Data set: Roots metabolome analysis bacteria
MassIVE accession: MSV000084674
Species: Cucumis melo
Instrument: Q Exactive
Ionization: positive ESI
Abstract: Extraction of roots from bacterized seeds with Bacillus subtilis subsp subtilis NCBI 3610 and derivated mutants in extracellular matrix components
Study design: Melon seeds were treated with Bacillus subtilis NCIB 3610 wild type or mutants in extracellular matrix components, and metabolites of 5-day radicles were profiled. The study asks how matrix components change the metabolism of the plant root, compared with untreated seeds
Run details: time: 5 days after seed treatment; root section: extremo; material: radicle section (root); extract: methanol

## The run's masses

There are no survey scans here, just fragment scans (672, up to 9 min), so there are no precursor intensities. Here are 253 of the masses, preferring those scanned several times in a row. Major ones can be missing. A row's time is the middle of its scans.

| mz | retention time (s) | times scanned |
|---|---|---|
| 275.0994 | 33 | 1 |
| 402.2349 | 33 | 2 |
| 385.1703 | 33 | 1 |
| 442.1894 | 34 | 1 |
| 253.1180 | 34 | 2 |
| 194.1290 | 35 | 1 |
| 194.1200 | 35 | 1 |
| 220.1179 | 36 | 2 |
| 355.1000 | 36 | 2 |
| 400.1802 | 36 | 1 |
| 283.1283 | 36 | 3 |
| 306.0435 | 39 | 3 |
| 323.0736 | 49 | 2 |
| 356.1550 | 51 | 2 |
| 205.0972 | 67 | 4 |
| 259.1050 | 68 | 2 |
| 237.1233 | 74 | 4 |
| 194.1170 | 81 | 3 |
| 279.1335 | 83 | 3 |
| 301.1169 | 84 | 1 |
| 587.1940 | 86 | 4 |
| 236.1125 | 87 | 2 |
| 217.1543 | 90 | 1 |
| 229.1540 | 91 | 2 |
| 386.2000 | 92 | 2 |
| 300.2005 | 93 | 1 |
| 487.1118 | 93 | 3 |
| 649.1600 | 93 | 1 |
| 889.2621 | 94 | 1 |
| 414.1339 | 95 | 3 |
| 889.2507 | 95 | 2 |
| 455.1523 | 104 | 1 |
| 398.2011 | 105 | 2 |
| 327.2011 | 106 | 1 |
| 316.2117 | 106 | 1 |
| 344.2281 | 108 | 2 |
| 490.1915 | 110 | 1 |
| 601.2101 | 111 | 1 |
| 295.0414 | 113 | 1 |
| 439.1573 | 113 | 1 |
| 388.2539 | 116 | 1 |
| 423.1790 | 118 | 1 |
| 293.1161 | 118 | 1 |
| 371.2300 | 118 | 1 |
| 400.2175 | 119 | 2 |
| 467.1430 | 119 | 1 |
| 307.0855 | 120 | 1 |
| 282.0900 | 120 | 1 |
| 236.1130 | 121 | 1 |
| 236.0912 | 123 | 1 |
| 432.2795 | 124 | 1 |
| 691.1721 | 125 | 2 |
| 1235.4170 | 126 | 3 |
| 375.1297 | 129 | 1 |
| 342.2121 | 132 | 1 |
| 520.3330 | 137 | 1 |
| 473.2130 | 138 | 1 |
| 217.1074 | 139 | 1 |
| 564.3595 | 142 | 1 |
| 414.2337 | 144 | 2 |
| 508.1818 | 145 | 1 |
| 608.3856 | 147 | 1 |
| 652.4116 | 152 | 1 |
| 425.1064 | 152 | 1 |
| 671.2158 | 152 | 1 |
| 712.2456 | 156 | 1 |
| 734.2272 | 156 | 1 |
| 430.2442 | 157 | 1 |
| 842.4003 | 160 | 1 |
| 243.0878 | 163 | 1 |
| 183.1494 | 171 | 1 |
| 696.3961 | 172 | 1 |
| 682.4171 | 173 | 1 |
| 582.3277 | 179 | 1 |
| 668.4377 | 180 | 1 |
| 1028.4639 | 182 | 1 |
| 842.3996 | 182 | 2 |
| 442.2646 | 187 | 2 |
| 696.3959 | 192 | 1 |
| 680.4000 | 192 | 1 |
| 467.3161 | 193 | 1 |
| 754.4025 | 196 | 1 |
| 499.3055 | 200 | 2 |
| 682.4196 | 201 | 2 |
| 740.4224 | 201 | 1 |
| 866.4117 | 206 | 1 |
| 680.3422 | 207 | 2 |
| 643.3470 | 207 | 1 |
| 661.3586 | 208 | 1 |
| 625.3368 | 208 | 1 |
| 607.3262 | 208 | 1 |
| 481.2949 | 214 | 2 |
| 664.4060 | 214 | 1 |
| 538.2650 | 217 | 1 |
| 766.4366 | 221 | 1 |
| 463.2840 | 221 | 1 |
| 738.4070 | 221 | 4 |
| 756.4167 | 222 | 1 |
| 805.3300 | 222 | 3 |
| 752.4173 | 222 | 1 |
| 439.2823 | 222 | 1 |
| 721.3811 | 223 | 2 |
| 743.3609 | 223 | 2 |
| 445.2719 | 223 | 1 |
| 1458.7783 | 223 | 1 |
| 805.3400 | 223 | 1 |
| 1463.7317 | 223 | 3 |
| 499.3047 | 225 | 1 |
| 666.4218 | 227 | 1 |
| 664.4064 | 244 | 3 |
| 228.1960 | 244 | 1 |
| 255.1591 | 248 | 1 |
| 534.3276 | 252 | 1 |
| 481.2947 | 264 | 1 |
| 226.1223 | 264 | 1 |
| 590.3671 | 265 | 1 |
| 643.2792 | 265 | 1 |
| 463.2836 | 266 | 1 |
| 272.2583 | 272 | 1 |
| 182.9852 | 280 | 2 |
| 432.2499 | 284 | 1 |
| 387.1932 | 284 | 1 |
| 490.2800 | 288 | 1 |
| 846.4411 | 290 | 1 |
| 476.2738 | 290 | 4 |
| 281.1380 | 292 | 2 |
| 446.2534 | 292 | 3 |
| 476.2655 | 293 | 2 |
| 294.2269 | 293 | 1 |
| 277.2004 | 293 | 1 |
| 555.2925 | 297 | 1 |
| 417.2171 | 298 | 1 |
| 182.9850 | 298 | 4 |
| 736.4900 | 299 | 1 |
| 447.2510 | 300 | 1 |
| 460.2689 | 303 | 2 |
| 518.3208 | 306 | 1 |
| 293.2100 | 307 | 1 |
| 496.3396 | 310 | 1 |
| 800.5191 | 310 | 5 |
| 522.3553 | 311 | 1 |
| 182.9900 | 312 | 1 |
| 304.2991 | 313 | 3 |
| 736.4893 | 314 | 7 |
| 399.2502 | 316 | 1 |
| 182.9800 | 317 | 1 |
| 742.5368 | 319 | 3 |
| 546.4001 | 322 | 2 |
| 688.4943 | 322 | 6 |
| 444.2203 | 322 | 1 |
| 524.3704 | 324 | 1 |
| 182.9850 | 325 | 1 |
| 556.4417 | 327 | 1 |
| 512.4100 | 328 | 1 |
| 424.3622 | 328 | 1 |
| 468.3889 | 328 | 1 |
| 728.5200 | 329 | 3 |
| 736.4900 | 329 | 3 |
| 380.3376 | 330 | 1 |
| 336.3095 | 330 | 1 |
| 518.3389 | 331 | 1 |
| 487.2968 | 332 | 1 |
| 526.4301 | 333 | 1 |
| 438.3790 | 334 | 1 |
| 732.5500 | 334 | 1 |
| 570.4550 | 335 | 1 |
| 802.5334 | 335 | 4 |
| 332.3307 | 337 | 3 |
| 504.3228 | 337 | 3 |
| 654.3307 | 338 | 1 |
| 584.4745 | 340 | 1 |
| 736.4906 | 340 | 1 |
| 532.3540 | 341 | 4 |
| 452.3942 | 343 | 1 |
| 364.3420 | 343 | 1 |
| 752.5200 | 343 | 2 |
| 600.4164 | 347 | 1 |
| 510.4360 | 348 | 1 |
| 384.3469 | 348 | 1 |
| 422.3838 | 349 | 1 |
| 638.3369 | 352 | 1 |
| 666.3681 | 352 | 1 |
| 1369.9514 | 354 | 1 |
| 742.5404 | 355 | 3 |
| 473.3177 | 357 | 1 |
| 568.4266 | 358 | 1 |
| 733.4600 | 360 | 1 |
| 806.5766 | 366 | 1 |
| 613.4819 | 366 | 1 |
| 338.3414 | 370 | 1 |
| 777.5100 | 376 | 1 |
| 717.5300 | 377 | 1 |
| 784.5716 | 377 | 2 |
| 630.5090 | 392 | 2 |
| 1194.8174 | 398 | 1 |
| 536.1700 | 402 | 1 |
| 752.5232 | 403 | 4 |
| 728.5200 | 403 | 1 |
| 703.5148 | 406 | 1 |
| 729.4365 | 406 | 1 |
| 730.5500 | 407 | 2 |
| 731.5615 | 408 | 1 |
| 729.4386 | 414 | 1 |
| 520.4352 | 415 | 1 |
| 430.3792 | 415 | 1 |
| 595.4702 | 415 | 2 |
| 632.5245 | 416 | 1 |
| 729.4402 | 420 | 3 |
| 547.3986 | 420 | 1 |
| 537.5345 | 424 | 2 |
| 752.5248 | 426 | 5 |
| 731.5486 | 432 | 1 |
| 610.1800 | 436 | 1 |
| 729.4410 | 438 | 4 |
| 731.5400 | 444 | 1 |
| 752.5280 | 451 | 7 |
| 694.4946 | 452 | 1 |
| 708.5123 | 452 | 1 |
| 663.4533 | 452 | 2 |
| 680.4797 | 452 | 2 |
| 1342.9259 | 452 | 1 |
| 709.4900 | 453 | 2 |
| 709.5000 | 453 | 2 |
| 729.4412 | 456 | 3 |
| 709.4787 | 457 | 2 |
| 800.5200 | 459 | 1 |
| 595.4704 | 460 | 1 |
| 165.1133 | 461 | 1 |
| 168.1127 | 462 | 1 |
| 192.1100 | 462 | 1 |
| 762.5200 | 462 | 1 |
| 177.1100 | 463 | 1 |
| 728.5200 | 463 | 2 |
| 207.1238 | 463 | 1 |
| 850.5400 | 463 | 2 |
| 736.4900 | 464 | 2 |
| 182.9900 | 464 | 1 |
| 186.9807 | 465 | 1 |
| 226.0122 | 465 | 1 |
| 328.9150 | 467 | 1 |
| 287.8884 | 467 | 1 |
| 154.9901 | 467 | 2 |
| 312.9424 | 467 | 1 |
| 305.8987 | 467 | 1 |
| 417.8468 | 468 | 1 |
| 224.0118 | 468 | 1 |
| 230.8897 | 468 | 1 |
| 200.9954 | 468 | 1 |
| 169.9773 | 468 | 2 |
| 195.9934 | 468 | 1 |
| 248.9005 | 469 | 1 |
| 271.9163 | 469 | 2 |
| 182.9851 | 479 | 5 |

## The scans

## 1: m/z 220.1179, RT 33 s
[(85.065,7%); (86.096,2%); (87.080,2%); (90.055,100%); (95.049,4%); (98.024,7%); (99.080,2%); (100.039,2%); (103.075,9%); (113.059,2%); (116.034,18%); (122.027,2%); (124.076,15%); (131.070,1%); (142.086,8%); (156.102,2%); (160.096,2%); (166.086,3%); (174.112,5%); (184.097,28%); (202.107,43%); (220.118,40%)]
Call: Neutral formula C9H17NO5 ([M+H]+); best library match pantothenic acid, SMILES CC(C)(CO)C(O)C(=O)NCCC(=O)O. A positional isomer or stereoisomer could give the same spectrum. Belongs to Organic oxygen compounds / Organooxygen compounds.
Peak assignments: 85.065 C5H9O+; 86.096 C5H12N+; 87.080 C5H11O+; 90.055 C3H8NO2+; 95.049 C6H7O+; 98.024 C4H4NO2+; 100.039 C4H6NO2+; 103.075 C5H11O2+; 113.059 C6H9O2+; 116.034 C4H6NO3+; 124.076 C7H10NO+; 131.070 C6H11O3+ (loss of C3H7NO2); 142.086 C7H12NO2+ (loss of C2H6O3); 156.102 C8H14NO2+ (loss of CH2O2 + H2O); 160.096 C7H14NO3+ (loss of C2H4O2); 166.086 C9H12NO2+ (loss of 3 H2O); 174.112 C8H16NO3+ (loss of CH2O2); 184.097 C9H14NO3+ (loss of 2 H2O); 202.107 C9H16NO4+ (loss of H2O); 220.118 precursor

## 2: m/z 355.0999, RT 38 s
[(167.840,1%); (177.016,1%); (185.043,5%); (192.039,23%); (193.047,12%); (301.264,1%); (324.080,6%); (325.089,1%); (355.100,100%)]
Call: Tentatively Leonuriside A, COc1cc(O)cc(OC)c1OC1OC(CO)C(O)C(O)C1O or a related isomer (C14H20O9, [M+Na]+). Class: Organooxygen compounds.
Chance of each structure for C14H20O9 [M+Na]+: Leonuriside A, COc1cc(O)cc(OC)c1OC1OC(CO)C(O)C(O)C1O 32%; Koaburaside, COc1cc(OC2OC(CO)C(O)C(O)C2O)cc(OC)c1O 16%; none of these 52%
Peak assignments: 185.043 C6H10NaO5+; 192.039 C8H9NaO4+•; 193.047 C8H10NaO4+; 324.080 C13H17NaO8+•; 325.089 C13H18NaO8+ (loss of CH2O); 355.100 precursor

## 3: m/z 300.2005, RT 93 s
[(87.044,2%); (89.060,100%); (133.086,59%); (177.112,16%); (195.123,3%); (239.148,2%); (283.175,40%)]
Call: [M+NH4]+ of C12H26O7: Hexaethylene glycol, OCCOCCOCCOCCOCCOCCO. Class: Organooxygen compounds.
Chance of each structure for C12H26O7 [M+NH4]+: Hexaethylene glycol, OCCOCCOCCOCCOCCOCCO 95%; none of these 5%
Peak assignments: 89.060 C4H9O2+; 133.086 C6H13O3+; 283.175 C12H27O7+ (loss of NH3)

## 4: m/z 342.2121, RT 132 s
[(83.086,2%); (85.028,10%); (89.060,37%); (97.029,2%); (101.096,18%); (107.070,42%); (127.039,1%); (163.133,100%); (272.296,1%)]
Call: Likely CCCCOCCOCCOC1OC(CO)C(O)C(O)C1O or a close isomer (C14H28O8, [M+NH4]+). Class: Organooxygen compounds.
Peak assignments: 85.028 C4H5O2+; 89.060 C4H9O2+; 101.096 C6H13O+; 107.070 C4H11O3+; 163.133 C8H19O3+

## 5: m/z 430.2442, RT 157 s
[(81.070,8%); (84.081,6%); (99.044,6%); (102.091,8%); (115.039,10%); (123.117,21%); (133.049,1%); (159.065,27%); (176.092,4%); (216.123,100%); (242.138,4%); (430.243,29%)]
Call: [M+H]+ of C21H35NO8, probably COC(=O)CCC(=O)OCCN1C(C)(C)CC(OC(=O)CCC(=O)OC)CC1(C)C. Class: Carboxylic acids and derivatives.
Chance of each structure for C21H35NO8 [M+H]+: COC(=O)CCC(=O)OCCN1C(C)(C)CC(OC(=O)CCC(=O)OC)CC1(C)C 78%; none of these 22%
Peak assignments: 81.070 C6H9+; 84.081 C5H10N+ tetrahydropyridinium (piperidine type); 99.044 C5H7O2+; 102.091 C5H12NO+; 115.039 C5H7O3+; 123.117 C9H15+; 159.065 C7H11O4+; 176.092 C7H14NO4+; 216.123 C10H18NO4+; 242.138 C12H20NO4+; 430.243 precursor

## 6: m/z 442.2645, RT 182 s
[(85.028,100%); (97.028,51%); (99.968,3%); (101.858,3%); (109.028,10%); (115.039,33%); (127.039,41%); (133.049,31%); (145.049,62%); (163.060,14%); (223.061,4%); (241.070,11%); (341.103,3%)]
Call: [M+NH4]+ of C19H36O10: CCCCCCCCOC1OC(COC2OCC(O)C(O)C2O)C(O)C(O)C1O, or an isomer much like it. Class: Fatty Acyls.
Chance of each structure for C19H36O10 [M+NH4]+: CCCCCCCCOC1OC(COC2OCC(O)C(O)C2O)C(O)C(O)C1O 15%; none of these 85%
Peak assignments: 85.028 C4H5O2+; 97.028 C5H5O2+; 109.028 C6H5O2+; 115.039 C5H7O3+; 127.039 C6H7O3+; 133.049 C5H9O4+; 145.049 C6H9O4+; 163.060 C6H11O5+; 223.061 C11H11O5+; 241.070 C11H13O6+

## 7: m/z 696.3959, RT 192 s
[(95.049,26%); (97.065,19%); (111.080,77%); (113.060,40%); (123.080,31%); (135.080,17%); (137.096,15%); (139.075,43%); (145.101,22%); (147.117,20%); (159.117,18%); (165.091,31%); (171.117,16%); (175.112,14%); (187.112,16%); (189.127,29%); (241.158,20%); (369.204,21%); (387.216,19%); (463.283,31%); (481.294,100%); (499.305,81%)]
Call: C36H54O12, [M+NH4]+: arvenin III or an isomer (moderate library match). CC(C)(O)C=CC(=O)C(C)(O)C1C(O)CC2(C)C3CC=C4C(CC(OC5OC(CO)C(O)C(O)C5O)C(=O)C4(C)C)C3(C)C(=O)CC12C. Class: Lipids and lipid-like molecules / Steroids and steroid derivatives.
Peak assignments: 95.049 C6H7O+; 97.065 C6H9O+; 111.080 C7H11O+; 113.060 C6H9O2+; 123.080 C8H11O+; 135.080 C9H11O+; 137.096 C9H13O+; 139.075 C8H11O2+; 145.101 C11H13+; 147.117 C11H15+; 159.117 C12H15+; 171.117 C13H15+; 175.112 C12H15O+; 187.112 C13H15O+; 189.127 C13H17O+; 241.158 C17H21O+; 369.204 C23H29O4+; 387.216 C23H31O5+; 499.305 C30H43O6+

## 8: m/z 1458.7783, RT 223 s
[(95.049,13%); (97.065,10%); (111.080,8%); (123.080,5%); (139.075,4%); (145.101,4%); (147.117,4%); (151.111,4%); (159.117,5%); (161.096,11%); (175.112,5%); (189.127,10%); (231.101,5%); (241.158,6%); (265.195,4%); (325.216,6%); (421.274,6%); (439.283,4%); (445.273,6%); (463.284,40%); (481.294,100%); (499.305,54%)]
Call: Likely Cucurbitacin B 2-O-beta-D-glucoside, CC(=O)OC(C)(C)C=CC(=O)C(C)(O)C1C(O)CC2(C)C3CC=C4C(CC(OC5OC(CO)C(O)C(O)C5O)C(=O)C4(C)C)C3(C)C(=O)CC12C or a close isomer (C38H56O13, [2M+NH4]+). Class: Steroids and steroid derivatives. This ion alone may not settle the call.
Peak assignments: 95.049 C6H7O+; 97.065 C6H9O+; 111.080 C7H11O+; 123.080 C8H11O+; 139.075 C8H11O2+; 159.117 C12H15+; 161.096 C11H13O+; 175.112 C12H15O+; 189.127 C13H17O+; 231.101 C14H15O3+; 241.158 C17H21O+; 265.195 C20H25+; 325.216 C22H29O2+; 421.274 C28H37O3+; 439.283 C28H39O4+; 445.273 C30H37O3+; 463.284 C30H39O4+; 481.294 C30H41O5+; 499.305 C30H43O6+

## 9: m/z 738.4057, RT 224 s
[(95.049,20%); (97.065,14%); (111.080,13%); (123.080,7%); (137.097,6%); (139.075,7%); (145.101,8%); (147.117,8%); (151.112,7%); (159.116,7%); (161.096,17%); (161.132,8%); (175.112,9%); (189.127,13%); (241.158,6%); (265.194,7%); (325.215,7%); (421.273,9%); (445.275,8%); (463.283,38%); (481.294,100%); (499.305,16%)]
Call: Elutes with scan 8, and together they fit one molecule, C38H56O13, as [2M+NH4]+ there and [M+NH4]+ here. Tentative: Cucurbitacin B 2-O-beta-D-glucoside (C38H56O13, [M+NH4]+), O1C(CO)C(O)C(O)C(O)C1OC1CC2C(=CCC3C2(C)C(=O)CC2(C)C(C(C)(O)C(=O)C=CC(C)(C)OC(C)=O)C(O)CC32C)C(C)(C)C1=O, or a close isomer. Compound class: Lipids and lipid-like molecules > Steroids and steroid derivatives.
Peak assignments: 95.049 C6H7O+; 97.065 C6H9O+; 111.080 C7H11O+; 123.080 C8H11O+; 137.097 C9H13O+; 139.075 C8H11O2+; 145.101 C11H13+; 147.117 C11H15+; 151.112 C10H15O+; 159.116 C12H15+; 161.096 C11H13O+; 161.132 C12H17+; 175.112 C12H15O+; 189.127 C13H17O+; 241.158 C17H21O+; 265.194 C20H25+; 325.215 C22H29O2+; 421.273 C28H37O3+; 481.294 C30H41O5+

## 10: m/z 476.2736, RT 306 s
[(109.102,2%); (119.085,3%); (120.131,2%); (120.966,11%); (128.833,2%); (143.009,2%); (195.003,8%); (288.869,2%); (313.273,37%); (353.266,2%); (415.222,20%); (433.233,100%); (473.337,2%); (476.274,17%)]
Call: LPE 16:0, C21H44NO7P, [M+Na]+ (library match). The spectrum gives chain length, not branching or attachment site. (lysophosphatidylethanolamine).
Peak assignments: 195.003 C3H9NaO6P+; 313.273 C19H37O3+; 353.266 C19H38NaO4+; 415.222 C19H37NaO6P+ (loss of C2H7NO); 433.233 C19H39NaO7P+ (loss of C2H5N); 476.274 precursor

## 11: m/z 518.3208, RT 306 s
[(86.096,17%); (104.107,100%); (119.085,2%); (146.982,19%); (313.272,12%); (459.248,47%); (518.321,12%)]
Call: LPC 16:0, C24H50NO7P, [M+Na]+ (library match). Branching and the place of the chain on the backbone are not determined. Compound class: lysophosphatidylcholine.
Peak assignments: 86.096 C5H12N+; 104.107 C5H14NO+; 146.982 C2H5NaO4P+; 313.272 C19H37O3+; 459.248 C21H41NaO7P+ (loss of C3H9N); 518.321 precursor

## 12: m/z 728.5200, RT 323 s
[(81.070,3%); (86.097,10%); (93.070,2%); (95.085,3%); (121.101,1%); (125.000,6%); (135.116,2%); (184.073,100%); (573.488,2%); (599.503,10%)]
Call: PC 32:3, C40H74NO8P, [M+H]+; phosphatidylcholine by its class-specific fragments. Sum composition; the individual chains are not resolved.
Peak assignments: 86.097 C5H12N+; 125.000 C2H6O4P+; 184.073 C5H15NO4P+; 599.503 C39H67O4+

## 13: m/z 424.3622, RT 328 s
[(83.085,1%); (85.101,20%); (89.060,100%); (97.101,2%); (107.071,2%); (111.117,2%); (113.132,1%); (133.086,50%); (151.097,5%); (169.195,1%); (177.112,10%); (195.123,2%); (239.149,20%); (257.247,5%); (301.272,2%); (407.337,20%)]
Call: Likely Laureth-5, CCCCCCCCCCCCOCCOCCOCCOCCOCCO or a close isomer (C22H46O6, [M+NH4]+). Class: Organooxygen compounds.
Peak assignments: 85.101 C6H13+; 151.097 C6H15O4+; 239.149 C10H23O6+; 407.337 C22H47O6+ (loss of NH3)

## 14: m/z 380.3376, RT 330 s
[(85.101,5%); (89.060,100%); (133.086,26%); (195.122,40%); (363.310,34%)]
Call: Likely 3,6,9,12-Tetraoxatetracosan-1-ol, CCCCCCCCCCCCOCCOCCOCCOCCO or a close isomer (C20H42O5, [M+NH4]+). Class: Organooxygen compounds.
Peak assignments: 85.101 C6H13+; 195.122 C8H19O5+; 363.310 C20H43O5+ (loss of NH3)

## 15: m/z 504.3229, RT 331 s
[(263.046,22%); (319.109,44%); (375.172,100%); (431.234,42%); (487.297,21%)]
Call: Tentatively CC(C)(C)c1cc2c(c(C(C)(C)C)c1)OP(=O)(O)Oc1c(cc(C(C)(C)C)cc1C(C)(C)C)C2 (C29H43O4P, [M+NH4]+).
Chance of each structure for C29H43O4P [M+NH4]+: CC(C)(C)c1cc2c(c(C(C)(C)C)c1)OP(=O)(O)Oc1c(cc(C(C)(C)C)cc1C(C)(C)C)C2 63%; none of these 37%
Peak assignments: 263.046 C13H12O4P+; 319.109 C17H20O4P+; 375.172 C21H28O4P+; 431.234 C25H36O4P+ (loss of C4H11N); 487.297 C29H44O4P+ (loss of NH3)

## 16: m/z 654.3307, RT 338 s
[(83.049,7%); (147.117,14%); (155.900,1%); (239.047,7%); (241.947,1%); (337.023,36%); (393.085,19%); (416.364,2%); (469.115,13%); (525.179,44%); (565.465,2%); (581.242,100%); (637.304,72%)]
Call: Tentatively CC(C)(C)c1ccc(OP2(=O)OCC3(CO2)COP(=O)(Oc2ccc(C(C)(C)C)cc2C(C)(C)C)OC3)c(C(C)(C)C)c1 (C33H50O8P2, [M+NH4]+). Class: Organic phosphoric acids and derivatives.
Chance of each structure for C33H50O8P2 [M+NH4]+: CC(C)(C)c1ccc(OP2(=O)OCC3(CO2)COP(=O)(Oc2ccc(C(C)(C)C)cc2C(C)(C)C)OC3)c(C(C)(C)C)c1 66%; none of these 34%
Peak assignments: 83.049 C5H7O+; 147.117 C11H15+; 239.047 C11H12O4P+; 337.023 C11H15O8P2+; 393.085 C15H23O8P2+; 469.115 C21H27O8P2+; 525.179 C25H35O8P2+; 581.242 C29H43O8P2+ (loss of C4H11N); 637.304 C33H51O8P2+ (loss of NH3)

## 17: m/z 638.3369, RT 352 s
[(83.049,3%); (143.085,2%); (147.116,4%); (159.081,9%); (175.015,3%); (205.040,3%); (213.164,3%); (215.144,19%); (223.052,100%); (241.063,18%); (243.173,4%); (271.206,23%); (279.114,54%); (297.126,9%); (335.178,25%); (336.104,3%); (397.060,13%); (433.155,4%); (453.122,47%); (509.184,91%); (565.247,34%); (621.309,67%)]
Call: Tentatively CC(C)(C)c1ccc(OP2OCC3(CO2)COP(=O)(Oc2ccc(C(C)(C)C)cc2C(C)(C)C)OC3)c(C(C)(C)C)c1 (C33H50O7P2, [M+NH4]+).
Chance of each structure for C33H50O7P2 [M+NH4]+: CC(C)(C)c1ccc(OP2OCC3(CO2)COP(=O)(Oc2ccc(C(C)(C)C)cc2C(C)(C)C)OC3)c(C(C)(C)C)c1 54%; none of these 46%
Peak assignments: 147.116 C11H15+; 159.081 C11H11O+; 215.144 C15H19O+; 223.052 C11H12O3P+; 241.063 C11H14O4P+; 271.206 C19H27O+; 279.114 C15H20O3P+; 397.060 C17H19O7P2+; 433.155 C19H31O7P2+; 453.122 C21H27O7P2+; 509.184 C25H35O7P2+; 565.247 C29H43O7P2+ (loss of C4H11N); 621.309 C33H51O7P2+ (loss of NH3)

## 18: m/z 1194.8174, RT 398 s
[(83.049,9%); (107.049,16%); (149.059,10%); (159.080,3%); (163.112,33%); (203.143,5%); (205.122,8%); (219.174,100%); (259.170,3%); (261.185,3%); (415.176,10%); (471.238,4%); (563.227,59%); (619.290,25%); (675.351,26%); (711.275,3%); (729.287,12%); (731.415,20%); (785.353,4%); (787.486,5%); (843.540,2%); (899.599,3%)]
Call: [M+NH4]+ of C73H108O12, probably Antioxidant 1010, CC(C)(C)c1cc(CCC(=O)OCC(COC(=O)CCc2cc(C(C)(C)C)c(O)c(C(C)(C)C)c2)(COC(=O)CCc2cc(C(C)(C)C)c(O)c(C(C)(C)C)c2)COC(=O)CCc2cc(C(C)(C)C)c(O)c(C(C)(C)C)c2)cc(C(C)(C)C)c1O.
Chance of each structure for C73H108O12 [M+NH4]+: Antioxidant 1010, CC(C)(C)c1cc(CCC(=O)OCC(COC(=O)CCc2cc(C(C)(C)C)c(O)c(C(C)(C)C)c2)(COC(=O)CCc2cc(C(C)(C)C)c(O)c(C(C)(C)C)c2)COC(=O)CCc2cc(C(C)(C)C)c(O)c(C(C)(C)C)c2)cc(C(C)(C)C)c1O 85%; none of these 15%
Peak assignments: 83.049 C5H7O+; 107.049 C7H7O+ hydroxybenzyl; 149.059 C9H9O2+; 163.112 C11H15O+; 203.143 C14H19O+; 205.122 C13H17O2+; 219.174 C15H23O+; 415.176 C23H27O7+; 675.351 C40H51O9+; 729.287 C41H45O12+; 731.415 C44H59O9+; 785.353 C45H53O12+

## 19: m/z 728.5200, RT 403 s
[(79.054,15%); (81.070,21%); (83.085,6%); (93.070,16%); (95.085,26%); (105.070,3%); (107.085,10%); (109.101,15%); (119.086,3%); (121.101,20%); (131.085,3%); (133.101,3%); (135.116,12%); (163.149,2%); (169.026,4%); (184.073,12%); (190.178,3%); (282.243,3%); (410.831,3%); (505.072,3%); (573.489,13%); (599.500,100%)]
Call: Likely CCCCCC=CCC=CCCCCCCCC(=O)OCC(COP(=O)(O)OC)OC(=O)CCCCCCCC=CCC=CCCCCC or a close isomer (C40H71O8P, [M+NH4]+).
Peak assignments: 79.054 C6H7+; 81.070 C6H9+; 83.085 C6H11+; 93.070 C7H9+; 95.085 C7H11+; 107.085 C8H11+; 109.101 C8H13+; 121.101 C9H13+; 135.116 C10H15+; 184.073 C5H15NO4P+; 573.489 C37H65O4+; 599.500 C39H67O4+

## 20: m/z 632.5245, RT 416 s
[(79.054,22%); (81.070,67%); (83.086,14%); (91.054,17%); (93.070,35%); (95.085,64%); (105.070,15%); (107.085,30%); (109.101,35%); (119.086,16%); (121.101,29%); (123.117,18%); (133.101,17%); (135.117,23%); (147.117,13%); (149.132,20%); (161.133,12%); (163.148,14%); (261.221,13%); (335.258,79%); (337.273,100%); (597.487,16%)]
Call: Lipid: DG 18:2_18:3 (C39H66O5, [M+NH4]+). Double-bond positions are not determined.
Peak assignments: 79.054 C6H7+; 81.070 C6H9+; 83.086 C6H11+; 91.054 C7H7+; 93.070 C7H9+; 95.085 C7H11+; 105.070 C8H9+; 107.085 C8H11+; 109.101 C8H13+; 119.086 C9H11+; 121.101 C9H13+; 123.117 C9H15+; 133.101 C10H13+; 135.117 C10H15+; 147.117 C11H15+; 149.132 C11H17+; 161.133 C12H17+; 163.148 C12H19+; 261.221 C18H29O+; 335.258 C21H35O3+; 337.273 C21H37O3+; 597.487 C39H65O4+ (loss of H2O + NH3)

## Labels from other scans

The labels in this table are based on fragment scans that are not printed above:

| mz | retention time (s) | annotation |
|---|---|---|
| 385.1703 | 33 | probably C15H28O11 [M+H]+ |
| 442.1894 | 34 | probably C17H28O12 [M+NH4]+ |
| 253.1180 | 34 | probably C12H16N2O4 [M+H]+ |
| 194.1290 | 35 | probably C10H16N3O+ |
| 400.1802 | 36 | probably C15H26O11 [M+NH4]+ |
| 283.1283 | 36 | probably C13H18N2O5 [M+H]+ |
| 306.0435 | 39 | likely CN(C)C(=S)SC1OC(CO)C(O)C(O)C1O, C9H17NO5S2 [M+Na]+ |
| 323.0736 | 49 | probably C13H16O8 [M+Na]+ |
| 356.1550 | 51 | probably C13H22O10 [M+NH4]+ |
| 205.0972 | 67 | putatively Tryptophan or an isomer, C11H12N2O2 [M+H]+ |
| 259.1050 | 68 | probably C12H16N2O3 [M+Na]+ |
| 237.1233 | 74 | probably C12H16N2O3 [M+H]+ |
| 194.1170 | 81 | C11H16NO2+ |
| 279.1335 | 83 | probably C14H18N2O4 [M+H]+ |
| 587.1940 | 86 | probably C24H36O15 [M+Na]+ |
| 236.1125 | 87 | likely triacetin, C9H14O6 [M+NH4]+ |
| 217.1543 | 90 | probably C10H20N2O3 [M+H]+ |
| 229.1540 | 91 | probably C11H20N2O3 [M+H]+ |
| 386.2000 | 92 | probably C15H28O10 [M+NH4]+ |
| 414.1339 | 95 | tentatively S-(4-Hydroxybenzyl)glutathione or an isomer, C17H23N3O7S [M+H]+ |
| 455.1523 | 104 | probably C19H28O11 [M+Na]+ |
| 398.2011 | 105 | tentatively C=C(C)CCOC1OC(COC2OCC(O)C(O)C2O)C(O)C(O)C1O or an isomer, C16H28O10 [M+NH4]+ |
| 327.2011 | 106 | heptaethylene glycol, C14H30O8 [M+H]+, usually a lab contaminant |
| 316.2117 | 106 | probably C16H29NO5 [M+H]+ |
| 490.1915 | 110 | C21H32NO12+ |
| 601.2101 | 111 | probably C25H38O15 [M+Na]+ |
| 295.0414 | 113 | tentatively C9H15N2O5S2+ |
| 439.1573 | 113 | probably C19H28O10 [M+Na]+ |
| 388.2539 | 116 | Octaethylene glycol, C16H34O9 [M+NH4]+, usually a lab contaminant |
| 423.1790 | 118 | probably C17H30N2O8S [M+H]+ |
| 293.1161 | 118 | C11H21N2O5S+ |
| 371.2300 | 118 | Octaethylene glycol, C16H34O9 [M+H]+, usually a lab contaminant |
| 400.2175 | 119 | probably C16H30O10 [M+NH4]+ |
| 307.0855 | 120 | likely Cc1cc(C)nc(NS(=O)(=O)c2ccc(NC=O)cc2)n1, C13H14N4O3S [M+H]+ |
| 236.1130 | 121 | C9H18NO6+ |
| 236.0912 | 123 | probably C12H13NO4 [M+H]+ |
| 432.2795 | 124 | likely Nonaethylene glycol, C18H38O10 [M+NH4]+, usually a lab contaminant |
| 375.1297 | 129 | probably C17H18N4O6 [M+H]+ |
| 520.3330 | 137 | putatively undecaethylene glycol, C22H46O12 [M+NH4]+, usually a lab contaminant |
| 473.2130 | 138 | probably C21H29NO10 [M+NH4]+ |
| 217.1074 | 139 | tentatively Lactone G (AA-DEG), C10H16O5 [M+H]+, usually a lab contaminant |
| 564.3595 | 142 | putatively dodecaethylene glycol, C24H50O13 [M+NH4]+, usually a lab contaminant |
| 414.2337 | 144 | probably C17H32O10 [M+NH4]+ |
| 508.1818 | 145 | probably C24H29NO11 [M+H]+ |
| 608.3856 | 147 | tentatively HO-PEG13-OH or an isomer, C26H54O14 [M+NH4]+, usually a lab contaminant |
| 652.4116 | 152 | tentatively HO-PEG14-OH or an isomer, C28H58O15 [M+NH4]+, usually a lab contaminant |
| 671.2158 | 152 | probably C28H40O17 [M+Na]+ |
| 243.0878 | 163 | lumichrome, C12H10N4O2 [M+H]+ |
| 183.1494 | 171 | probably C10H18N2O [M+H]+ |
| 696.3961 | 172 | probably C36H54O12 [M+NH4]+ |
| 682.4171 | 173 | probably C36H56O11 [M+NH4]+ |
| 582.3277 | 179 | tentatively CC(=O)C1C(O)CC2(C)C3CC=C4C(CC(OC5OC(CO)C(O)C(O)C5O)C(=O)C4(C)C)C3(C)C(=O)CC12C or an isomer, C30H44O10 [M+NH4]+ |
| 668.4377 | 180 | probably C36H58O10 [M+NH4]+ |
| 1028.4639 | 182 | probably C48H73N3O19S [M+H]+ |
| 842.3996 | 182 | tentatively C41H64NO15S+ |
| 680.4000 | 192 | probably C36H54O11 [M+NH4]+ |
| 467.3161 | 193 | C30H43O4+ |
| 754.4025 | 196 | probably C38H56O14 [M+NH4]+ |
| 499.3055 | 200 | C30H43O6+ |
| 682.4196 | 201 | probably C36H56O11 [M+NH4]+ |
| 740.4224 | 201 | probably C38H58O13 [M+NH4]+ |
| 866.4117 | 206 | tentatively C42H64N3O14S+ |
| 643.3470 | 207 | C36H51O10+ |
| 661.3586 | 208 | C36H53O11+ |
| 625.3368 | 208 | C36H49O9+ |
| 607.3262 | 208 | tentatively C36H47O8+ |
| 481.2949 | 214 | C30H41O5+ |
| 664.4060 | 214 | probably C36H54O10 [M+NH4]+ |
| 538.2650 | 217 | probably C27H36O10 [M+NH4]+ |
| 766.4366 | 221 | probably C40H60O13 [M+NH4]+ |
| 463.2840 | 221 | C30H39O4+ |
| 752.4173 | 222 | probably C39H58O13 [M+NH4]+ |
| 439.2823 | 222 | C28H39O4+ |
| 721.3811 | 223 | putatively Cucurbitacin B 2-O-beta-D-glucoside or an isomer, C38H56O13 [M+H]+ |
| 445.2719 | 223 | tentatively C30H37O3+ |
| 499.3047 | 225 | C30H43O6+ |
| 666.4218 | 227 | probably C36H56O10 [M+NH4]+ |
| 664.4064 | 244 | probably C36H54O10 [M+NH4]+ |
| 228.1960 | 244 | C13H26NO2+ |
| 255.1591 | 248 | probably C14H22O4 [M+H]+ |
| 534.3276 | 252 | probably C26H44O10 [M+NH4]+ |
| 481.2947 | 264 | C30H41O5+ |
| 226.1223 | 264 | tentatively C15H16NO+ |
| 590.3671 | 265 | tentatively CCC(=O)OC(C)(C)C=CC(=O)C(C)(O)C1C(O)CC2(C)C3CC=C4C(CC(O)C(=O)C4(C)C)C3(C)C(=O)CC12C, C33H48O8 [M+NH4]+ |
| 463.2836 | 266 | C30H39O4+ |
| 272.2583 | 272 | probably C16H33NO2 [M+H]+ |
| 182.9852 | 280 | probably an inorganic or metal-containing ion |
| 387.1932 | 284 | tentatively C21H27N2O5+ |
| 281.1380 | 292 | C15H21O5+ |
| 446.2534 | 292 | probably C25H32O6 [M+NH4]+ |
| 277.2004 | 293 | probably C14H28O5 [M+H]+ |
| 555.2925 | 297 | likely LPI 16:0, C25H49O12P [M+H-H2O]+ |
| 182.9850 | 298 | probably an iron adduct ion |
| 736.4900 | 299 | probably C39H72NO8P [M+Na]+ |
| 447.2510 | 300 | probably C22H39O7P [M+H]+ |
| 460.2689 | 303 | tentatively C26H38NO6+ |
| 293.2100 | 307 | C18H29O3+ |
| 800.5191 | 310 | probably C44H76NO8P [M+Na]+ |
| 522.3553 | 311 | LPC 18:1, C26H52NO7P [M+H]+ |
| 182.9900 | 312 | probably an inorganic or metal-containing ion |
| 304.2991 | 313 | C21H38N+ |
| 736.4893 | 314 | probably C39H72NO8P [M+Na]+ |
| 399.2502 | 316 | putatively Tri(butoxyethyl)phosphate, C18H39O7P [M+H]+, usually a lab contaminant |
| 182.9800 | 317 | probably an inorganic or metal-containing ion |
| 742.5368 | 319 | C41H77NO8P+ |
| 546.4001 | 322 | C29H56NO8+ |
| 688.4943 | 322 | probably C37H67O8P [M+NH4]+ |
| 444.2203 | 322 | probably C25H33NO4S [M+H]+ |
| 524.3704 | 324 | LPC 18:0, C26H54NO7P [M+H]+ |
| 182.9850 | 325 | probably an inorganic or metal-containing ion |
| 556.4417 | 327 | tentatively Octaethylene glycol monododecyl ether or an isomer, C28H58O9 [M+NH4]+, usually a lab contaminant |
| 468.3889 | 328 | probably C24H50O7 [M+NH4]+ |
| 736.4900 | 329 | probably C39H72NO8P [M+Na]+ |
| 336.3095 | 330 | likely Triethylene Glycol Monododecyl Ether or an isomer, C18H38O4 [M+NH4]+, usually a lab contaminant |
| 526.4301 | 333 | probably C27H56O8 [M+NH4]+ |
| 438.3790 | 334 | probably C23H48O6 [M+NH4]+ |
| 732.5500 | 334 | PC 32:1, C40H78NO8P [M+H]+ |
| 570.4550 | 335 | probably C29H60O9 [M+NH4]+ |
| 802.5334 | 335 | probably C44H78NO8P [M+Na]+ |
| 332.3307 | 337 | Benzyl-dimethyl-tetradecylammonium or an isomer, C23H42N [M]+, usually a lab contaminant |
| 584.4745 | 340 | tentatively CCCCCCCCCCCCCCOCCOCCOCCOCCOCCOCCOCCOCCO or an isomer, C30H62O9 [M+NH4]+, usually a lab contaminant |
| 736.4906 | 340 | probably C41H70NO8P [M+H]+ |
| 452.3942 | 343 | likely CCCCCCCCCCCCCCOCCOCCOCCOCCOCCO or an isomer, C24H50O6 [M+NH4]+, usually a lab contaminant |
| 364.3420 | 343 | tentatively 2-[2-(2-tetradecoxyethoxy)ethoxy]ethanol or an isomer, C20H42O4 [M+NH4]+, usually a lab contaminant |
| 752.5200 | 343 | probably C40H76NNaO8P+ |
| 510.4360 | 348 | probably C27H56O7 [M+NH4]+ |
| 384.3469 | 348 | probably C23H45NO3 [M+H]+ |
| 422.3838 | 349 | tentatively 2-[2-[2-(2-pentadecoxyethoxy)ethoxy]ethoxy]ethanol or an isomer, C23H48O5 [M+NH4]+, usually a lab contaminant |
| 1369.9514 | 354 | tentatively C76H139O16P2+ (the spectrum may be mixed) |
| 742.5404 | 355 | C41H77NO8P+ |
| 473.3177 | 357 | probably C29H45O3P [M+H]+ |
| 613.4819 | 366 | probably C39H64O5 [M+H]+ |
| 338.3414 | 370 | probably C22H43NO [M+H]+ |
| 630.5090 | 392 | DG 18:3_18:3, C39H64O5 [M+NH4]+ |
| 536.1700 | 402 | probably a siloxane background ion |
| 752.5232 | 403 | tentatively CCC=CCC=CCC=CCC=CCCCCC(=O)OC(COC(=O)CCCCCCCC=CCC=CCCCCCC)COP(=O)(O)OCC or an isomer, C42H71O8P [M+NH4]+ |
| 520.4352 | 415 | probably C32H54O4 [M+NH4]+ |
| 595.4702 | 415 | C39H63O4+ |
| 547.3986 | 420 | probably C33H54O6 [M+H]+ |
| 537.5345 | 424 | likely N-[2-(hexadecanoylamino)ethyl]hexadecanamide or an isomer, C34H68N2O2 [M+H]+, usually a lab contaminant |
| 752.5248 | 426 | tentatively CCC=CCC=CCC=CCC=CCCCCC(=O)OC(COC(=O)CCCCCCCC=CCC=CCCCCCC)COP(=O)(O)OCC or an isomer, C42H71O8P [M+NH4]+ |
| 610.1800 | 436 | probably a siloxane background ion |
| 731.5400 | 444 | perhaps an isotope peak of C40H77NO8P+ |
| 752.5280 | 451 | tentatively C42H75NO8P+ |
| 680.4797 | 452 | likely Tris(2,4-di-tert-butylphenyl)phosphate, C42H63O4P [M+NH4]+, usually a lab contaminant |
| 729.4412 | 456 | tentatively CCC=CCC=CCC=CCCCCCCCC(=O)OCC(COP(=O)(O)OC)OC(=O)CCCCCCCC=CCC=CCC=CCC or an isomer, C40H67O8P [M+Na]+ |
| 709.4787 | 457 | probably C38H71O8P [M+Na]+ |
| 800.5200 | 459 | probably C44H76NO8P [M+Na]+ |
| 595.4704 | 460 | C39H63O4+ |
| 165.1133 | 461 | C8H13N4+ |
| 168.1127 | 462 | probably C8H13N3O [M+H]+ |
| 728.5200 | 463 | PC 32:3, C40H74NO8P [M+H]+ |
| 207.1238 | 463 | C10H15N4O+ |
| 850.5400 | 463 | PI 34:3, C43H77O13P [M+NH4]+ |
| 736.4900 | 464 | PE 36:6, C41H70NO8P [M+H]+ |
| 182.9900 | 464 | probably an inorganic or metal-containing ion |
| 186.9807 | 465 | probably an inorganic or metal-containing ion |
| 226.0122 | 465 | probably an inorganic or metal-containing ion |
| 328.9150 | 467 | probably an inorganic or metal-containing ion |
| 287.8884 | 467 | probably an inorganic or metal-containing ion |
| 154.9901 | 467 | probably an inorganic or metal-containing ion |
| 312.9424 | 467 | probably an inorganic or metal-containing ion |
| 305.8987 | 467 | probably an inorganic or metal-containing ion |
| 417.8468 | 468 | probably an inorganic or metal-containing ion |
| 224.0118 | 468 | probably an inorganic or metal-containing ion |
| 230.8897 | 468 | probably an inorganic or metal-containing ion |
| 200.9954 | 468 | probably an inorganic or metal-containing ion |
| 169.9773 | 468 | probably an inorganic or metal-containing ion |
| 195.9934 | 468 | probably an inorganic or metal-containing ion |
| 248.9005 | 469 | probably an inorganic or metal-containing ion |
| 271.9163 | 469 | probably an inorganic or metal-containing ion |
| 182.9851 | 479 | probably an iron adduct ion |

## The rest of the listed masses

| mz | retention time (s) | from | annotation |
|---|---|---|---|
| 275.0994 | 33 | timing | probably [M+Na]+ of the molecule that gives 253.1180 (C12H16N2O4) |
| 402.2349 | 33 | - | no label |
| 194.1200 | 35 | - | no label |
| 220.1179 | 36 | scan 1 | putatively pantothenic acid, C9H17NO5 [M+H]+ |
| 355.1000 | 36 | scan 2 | tentatively Leonuriside A or an isomer, C14H20O9 [M+Na]+ |
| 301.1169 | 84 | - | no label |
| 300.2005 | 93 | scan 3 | Hexaethylene glycol, C12H26O7 [M+NH4]+, usually a lab contaminant |
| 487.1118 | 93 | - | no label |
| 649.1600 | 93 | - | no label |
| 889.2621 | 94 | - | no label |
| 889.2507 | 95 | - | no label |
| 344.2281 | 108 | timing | probably [M+NH4]+ of the molecule that gives 327.2011 (heptaethylene glycol), usually a lab contaminant |
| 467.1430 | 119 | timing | probably [M+2Na-H]+ of the molecule that gives 423.1790 (C17H30N2O8S) |
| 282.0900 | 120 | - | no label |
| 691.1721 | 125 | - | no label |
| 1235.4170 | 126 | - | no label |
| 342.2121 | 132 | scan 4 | likely CCCCOCCOCCOC1OC(CO)C(O)C(O)C1O or an isomer, C14H28O8 [M+NH4]+, usually a lab contaminant |
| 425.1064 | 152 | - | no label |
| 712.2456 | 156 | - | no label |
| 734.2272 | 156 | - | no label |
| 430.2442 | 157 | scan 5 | likely COC(=O)CCC(=O)OCCN1C(C)(C)CC(OC(=O)CCC(=O)OC)CC1(C)C, C21H35NO8 [M+H]+, usually a lab contaminant |
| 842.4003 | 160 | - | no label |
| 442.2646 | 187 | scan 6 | CCCCCCCCOC1OC(COC2OCC(O)C(O)C2O)C(O)C(O)C1O or an isomer, C19H36O10 [M+NH4]+ |
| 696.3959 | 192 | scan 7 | tentatively arvenin III or an isomer, C36H54O12 [M+NH4]+ |
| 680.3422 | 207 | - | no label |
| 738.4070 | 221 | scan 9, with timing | probably [M+NH4]+ of the molecule that gives 721.3811 (putatively Cucurbitacin B 2-O-beta-D-glucoside or an isomer) |
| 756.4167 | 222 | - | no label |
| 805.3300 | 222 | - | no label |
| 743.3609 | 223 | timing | probably [M+Na]+ of the molecule that gives 721.3811 (putatively Cucurbitacin B 2-O-beta-D-glucoside or an isomer) |
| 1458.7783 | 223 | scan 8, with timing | probably [2M+NH4]+ of the molecule that gives 721.3811 (putatively Cucurbitacin B 2-O-beta-D-glucoside or an isomer) |
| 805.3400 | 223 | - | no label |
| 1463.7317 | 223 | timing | probably [2M+Na]+ of the molecule that gives 721.3811 (putatively Cucurbitacin B 2-O-beta-D-glucoside or an isomer) |
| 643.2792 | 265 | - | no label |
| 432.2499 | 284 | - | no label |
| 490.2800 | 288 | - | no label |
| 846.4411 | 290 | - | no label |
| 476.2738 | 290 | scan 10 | putatively LPE 16:0, C21H44NO7P [M+Na]+ |
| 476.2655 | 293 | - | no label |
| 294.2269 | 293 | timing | probably [M+NH4]+ of the molecule that gives 277.2004 (C14H28O5) |
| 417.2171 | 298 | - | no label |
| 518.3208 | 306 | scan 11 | putatively LPC 16:0, C24H50NO7P [M+Na]+ |
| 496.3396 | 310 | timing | probably [M+H]+ of the molecule that gives 518.3208 (putatively LPC 16:0) |
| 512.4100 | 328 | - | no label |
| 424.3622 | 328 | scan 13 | likely Laureth-5 or an isomer, C22H46O6 [M+NH4]+, usually a lab contaminant |
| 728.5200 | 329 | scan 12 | PC 32:3, C40H74NO8P [M+H]+ |
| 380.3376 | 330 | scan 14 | likely 3,6,9,12-Tetraoxatetracosan-1-ol or an isomer, C20H42O5 [M+NH4]+, usually a lab contaminant |
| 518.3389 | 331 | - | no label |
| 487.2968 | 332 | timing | probably [M+H]+ of the molecule that gives 504.3228 (C29H43O4P), usually a lab contaminant |
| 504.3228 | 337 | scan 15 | tentatively CC(C)(C)c1cc2c(c(C(C)(C)C)c1)OP(=O)(O)Oc1c(cc(C(C)(C)C)cc1C(C)(C)C)C2, C29H43O4P [M+NH4]+, usually a lab contaminant |
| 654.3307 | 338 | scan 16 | tentatively CC(C)(C)c1ccc(OP2(=O)OCC3(CO2)COP(=O)(Oc2ccc(C(C)(C)C)cc2C(C)(C)C)OC3)c(C(C)(C)C)c1, C33H50O8P2 [M+NH4]+, usually a lab contaminant |
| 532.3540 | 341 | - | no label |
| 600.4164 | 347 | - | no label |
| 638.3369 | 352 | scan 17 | tentatively CC(C)(C)c1ccc(OP2OCC3(CO2)COP(=O)(Oc2ccc(C(C)(C)C)cc2C(C)(C)C)OC3)c(C(C)(C)C)c1, C33H50O7P2 [M+NH4]+, usually a lab contaminant |
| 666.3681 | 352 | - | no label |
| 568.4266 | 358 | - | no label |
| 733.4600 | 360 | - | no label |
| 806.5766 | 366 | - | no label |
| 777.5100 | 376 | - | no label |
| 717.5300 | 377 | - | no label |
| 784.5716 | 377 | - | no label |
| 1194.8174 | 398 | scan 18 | likely Antioxidant 1010, C73H108O12 [M+NH4]+, usually a lab contaminant |
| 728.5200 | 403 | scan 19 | likely CCCCCC=CCC=CCCCCCCCC(=O)OCC(COP(=O)(O)OC)OC(=O)CCCCCCCC=CCC=CCCCCC or an isomer, C40H71O8P [M+NH4]+ |
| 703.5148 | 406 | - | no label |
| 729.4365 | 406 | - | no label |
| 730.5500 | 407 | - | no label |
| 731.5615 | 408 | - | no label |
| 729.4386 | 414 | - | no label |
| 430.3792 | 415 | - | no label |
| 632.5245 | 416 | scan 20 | DG 18:2_18:3, C39H66O5 [M+NH4]+ |
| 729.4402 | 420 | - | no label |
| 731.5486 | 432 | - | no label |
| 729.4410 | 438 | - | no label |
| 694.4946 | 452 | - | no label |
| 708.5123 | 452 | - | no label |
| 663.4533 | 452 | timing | probably [M+H]+ of the molecule that gives 680.4797 (likely Tris(2,4-di-tert-butylphenyl)phosphate), usually a lab contaminant |
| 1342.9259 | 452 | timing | probably [2M+NH4]+ of the molecule that gives 680.4797 (likely Tris(2,4-di-tert-butylphenyl)phosphate), usually a lab contaminant |
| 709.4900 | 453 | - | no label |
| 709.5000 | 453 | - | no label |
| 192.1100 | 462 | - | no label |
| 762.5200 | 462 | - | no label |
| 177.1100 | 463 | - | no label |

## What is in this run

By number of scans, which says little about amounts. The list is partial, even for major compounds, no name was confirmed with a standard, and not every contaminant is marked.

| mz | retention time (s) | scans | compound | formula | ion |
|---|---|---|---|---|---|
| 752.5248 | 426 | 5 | tentatively CCC=CCC=CCC=CCC=CCCCCC(=O)OC(COC(=O)CCCCCCCC=CCC=CCCCCCC)COP(=O)(O)OCC or an isomer | C42H71O8P | [M+NH4]+ |
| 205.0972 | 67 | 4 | putatively Tryptophan or an isomer | C11H12N2O2 | [M+H]+ |
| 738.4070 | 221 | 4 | putatively Cucurbitacin B 2-O-beta-D-glucoside or an isomer | C38H56O13 | probably [M+NH4]+ |
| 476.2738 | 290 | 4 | putatively LPE 16:0 | C21H44NO7P | [M+Na]+ |
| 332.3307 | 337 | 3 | Benzyl-dimethyl-tetradecylammonium or an isomer, usually a lab contaminant | C23H42N | [M]+ |
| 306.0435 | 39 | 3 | likely CN(C)C(=S)SC1OC(CO)C(O)C(O)C1O | C9H17NO5S2 | [M+Na]+ |
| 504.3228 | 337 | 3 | tentatively CC(C)(C)c1cc2c(c(C(C)(C)C)c1)OP(=O)(O)Oc1c(cc(C(C)(C)C)cc1C(C)(C)C)C2, usually a lab contaminant | C29H43O4P | [M+NH4]+ |
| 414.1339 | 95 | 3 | tentatively S-(4-Hydroxybenzyl)glutathione or an isomer | C17H23N3O7S | [M+H]+ |
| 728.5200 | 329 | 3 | PC 32:3 | C40H74NO8P | [M+H]+ |
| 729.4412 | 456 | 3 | tentatively CCC=CCC=CCC=CCCCCCCCC(=O)OCC(COP(=O)(O)OC)OC(=O)CCCCCCCC=CCC=CCC=CCC or an isomer | C40H67O8P | [M+Na]+ |
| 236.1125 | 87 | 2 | likely triacetin | C9H14O6 | [M+NH4]+ |
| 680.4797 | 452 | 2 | likely Tris(2,4-di-tert-butylphenyl)phosphate, usually a lab contaminant | C42H63O4P | [M+NH4]+ |
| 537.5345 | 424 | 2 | likely N-[2-(hexadecanoylamino)ethyl]hexadecanamide or an isomer, usually a lab contaminant | C34H68N2O2 | [M+H]+ |
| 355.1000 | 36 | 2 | tentatively Leonuriside A or an isomer | C14H20O9 | [M+Na]+ |
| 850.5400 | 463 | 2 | PI 34:3 | C43H77O13P | [M+NH4]+ |
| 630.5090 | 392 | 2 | DG 18:3_18:3 | C39H64O5 | [M+NH4]+ |
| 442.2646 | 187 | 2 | CCCCCCCCOC1OC(COC2OCC(O)C(O)C2O)C(O)C(O)C1O or an isomer | C19H36O10 | [M+NH4]+ |
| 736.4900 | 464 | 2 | PE 36:6 | C41H70NO8P | [M+H]+ |
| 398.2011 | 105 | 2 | tentatively C=C(C)CCOC1OC(COC2OCC(O)C(O)C2O)C(O)C(O)C1O or an isomer | C16H28O10 | [M+NH4]+ |
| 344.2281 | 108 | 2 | heptaethylene glycol, usually a lab contaminant | C14H30O8 | probably [M+NH4]+ |
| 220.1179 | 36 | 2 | putatively pantothenic acid | C9H17NO5 | [M+H]+ |
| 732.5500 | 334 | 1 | PC 32:1 | C40H78NO8P | [M+H]+ |
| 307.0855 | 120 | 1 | likely Cc1cc(C)nc(NS(=O)(=O)c2ccc(NC=O)cc2)n1 | C13H14N4O3S | [M+H]+ |
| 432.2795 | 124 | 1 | likely Nonaethylene glycol, usually a lab contaminant | C18H38O10 | [M+NH4]+ |
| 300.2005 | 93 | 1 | Hexaethylene glycol, usually a lab contaminant | C12H26O7 | [M+NH4]+ |
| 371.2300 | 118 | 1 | Octaethylene glycol, usually a lab contaminant | C16H34O9 | [M+H]+ |
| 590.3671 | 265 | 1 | tentatively CCC(=O)OC(C)(C)C=CC(=O)C(C)(O)C1C(O)CC2(C)C3CC=C4C(CC(O)C(=O)C4(C)C)C3(C)C(=O)CC12C | C33H48O8 | [M+NH4]+ |
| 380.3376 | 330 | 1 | likely 3,6,9,12-Tetraoxatetracosan-1-ol or an isomer, usually a lab contaminant | C20H42O5 | [M+NH4]+ |
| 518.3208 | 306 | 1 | putatively LPC 16:0 | C24H50NO7P | [M+Na]+ |
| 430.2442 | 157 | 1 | likely COC(=O)CCC(=O)OCCN1C(C)(C)CC(OC(=O)CCC(=O)OC)CC1(C)C, usually a lab contaminant | C21H35NO8 | [M+H]+ |
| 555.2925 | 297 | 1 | likely LPI 16:0 | C25H49O12P | [M+H-H2O]+ |
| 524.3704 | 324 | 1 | LPC 18:0 | C26H54NO7P | [M+H]+ |
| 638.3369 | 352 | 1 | tentatively CC(C)(C)c1ccc(OP2OCC3(CO2)COP(=O)(Oc2ccc(C(C)(C)C)cc2C(C)(C)C)OC3)c(C(C)(C)C)c1, usually a lab contaminant | C33H50O7P2 | [M+NH4]+ |
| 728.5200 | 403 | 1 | likely CCCCCC=CCC=CCCCCCCCC(=O)OCC(COP(=O)(O)OC)OC(=O)CCCCCCCC=CCC=CCCCCC or an isomer | C40H71O8P | [M+NH4]+ |
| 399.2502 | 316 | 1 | putatively Tri(butoxyethyl)phosphate, usually a lab contaminant | C18H39O7P | [M+H]+ |
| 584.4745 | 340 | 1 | tentatively CCCCCCCCCCCCCCOCCOCCOCCOCCOCCOCCOCCOCCO or an isomer, usually a lab contaminant | C30H62O9 | [M+NH4]+ |
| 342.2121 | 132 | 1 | likely CCCCOCCOCCOC1OC(CO)C(O)C(O)C1O or an isomer, usually a lab contaminant | C14H28O8 | [M+NH4]+ |
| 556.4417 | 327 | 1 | tentatively Octaethylene glycol monododecyl ether or an isomer, usually a lab contaminant | C28H58O9 | [M+NH4]+ |
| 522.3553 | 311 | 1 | LPC 18:1 | C26H52NO7P | [M+H]+ |
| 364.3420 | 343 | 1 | tentatively 2-[2-(2-tetradecoxyethoxy)ethoxy]ethanol or an isomer, usually a lab contaminant | C20H42O4 | [M+NH4]+ |
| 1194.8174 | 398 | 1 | likely Antioxidant 1010, usually a lab contaminant | C73H108O12 | [M+NH4]+ |
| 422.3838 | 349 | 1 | tentatively 2-[2-[2-(2-pentadecoxyethoxy)ethoxy]ethoxy]ethanol or an isomer, usually a lab contaminant | C23H48O5 | [M+NH4]+ |
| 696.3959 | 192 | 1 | tentatively arvenin III or an isomer | C36H54O12 | [M+NH4]+ |
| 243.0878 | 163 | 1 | lumichrome | C12H10N4O2 | [M+H]+ |
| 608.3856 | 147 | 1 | tentatively HO-PEG13-OH or an isomer, usually a lab contaminant | C26H54O14 | [M+NH4]+ |
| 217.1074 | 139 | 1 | tentatively Lactone G (AA-DEG), usually a lab contaminant | C10H16O5 | [M+H]+ |
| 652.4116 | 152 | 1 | tentatively HO-PEG14-OH or an isomer, usually a lab contaminant | C28H58O15 | [M+NH4]+ |
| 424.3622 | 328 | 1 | likely Laureth-5 or an isomer, usually a lab contaminant | C22H46O6 | [M+NH4]+ |
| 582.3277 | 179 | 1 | tentatively CC(=O)C1C(O)CC2(C)C3CC=C4C(CC(OC5OC(CO)C(O)C(O)C5O)C(=O)C4(C)C)C3(C)C(=O)CC12C or an isomer | C30H44O10 | [M+NH4]+ |
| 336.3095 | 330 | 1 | likely Triethylene Glycol Monododecyl Ether or an isomer, usually a lab contaminant | C18H38O4 | [M+NH4]+ |
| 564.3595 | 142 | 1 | putatively dodecaethylene glycol, usually a lab contaminant | C24H50O13 | [M+NH4]+ |
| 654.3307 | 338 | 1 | tentatively CC(C)(C)c1ccc(OP2(=O)OCC3(CO2)COP(=O)(Oc2ccc(C(C)(C)C)cc2C(C)(C)C)OC3)c(C(C)(C)C)c1, usually a lab contaminant | C33H50O8P2 | [M+NH4]+ |
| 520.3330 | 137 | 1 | putatively undecaethylene glycol, usually a lab contaminant | C22H46O12 | [M+NH4]+ |
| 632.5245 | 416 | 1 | DG 18:2_18:3 | C39H66O5 | [M+NH4]+ |
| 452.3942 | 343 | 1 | likely CCCCCCCCCCCCCCOCCOCCOCCOCCOCCO or an isomer, usually a lab contaminant | C24H50O6 | [M+NH4]+ |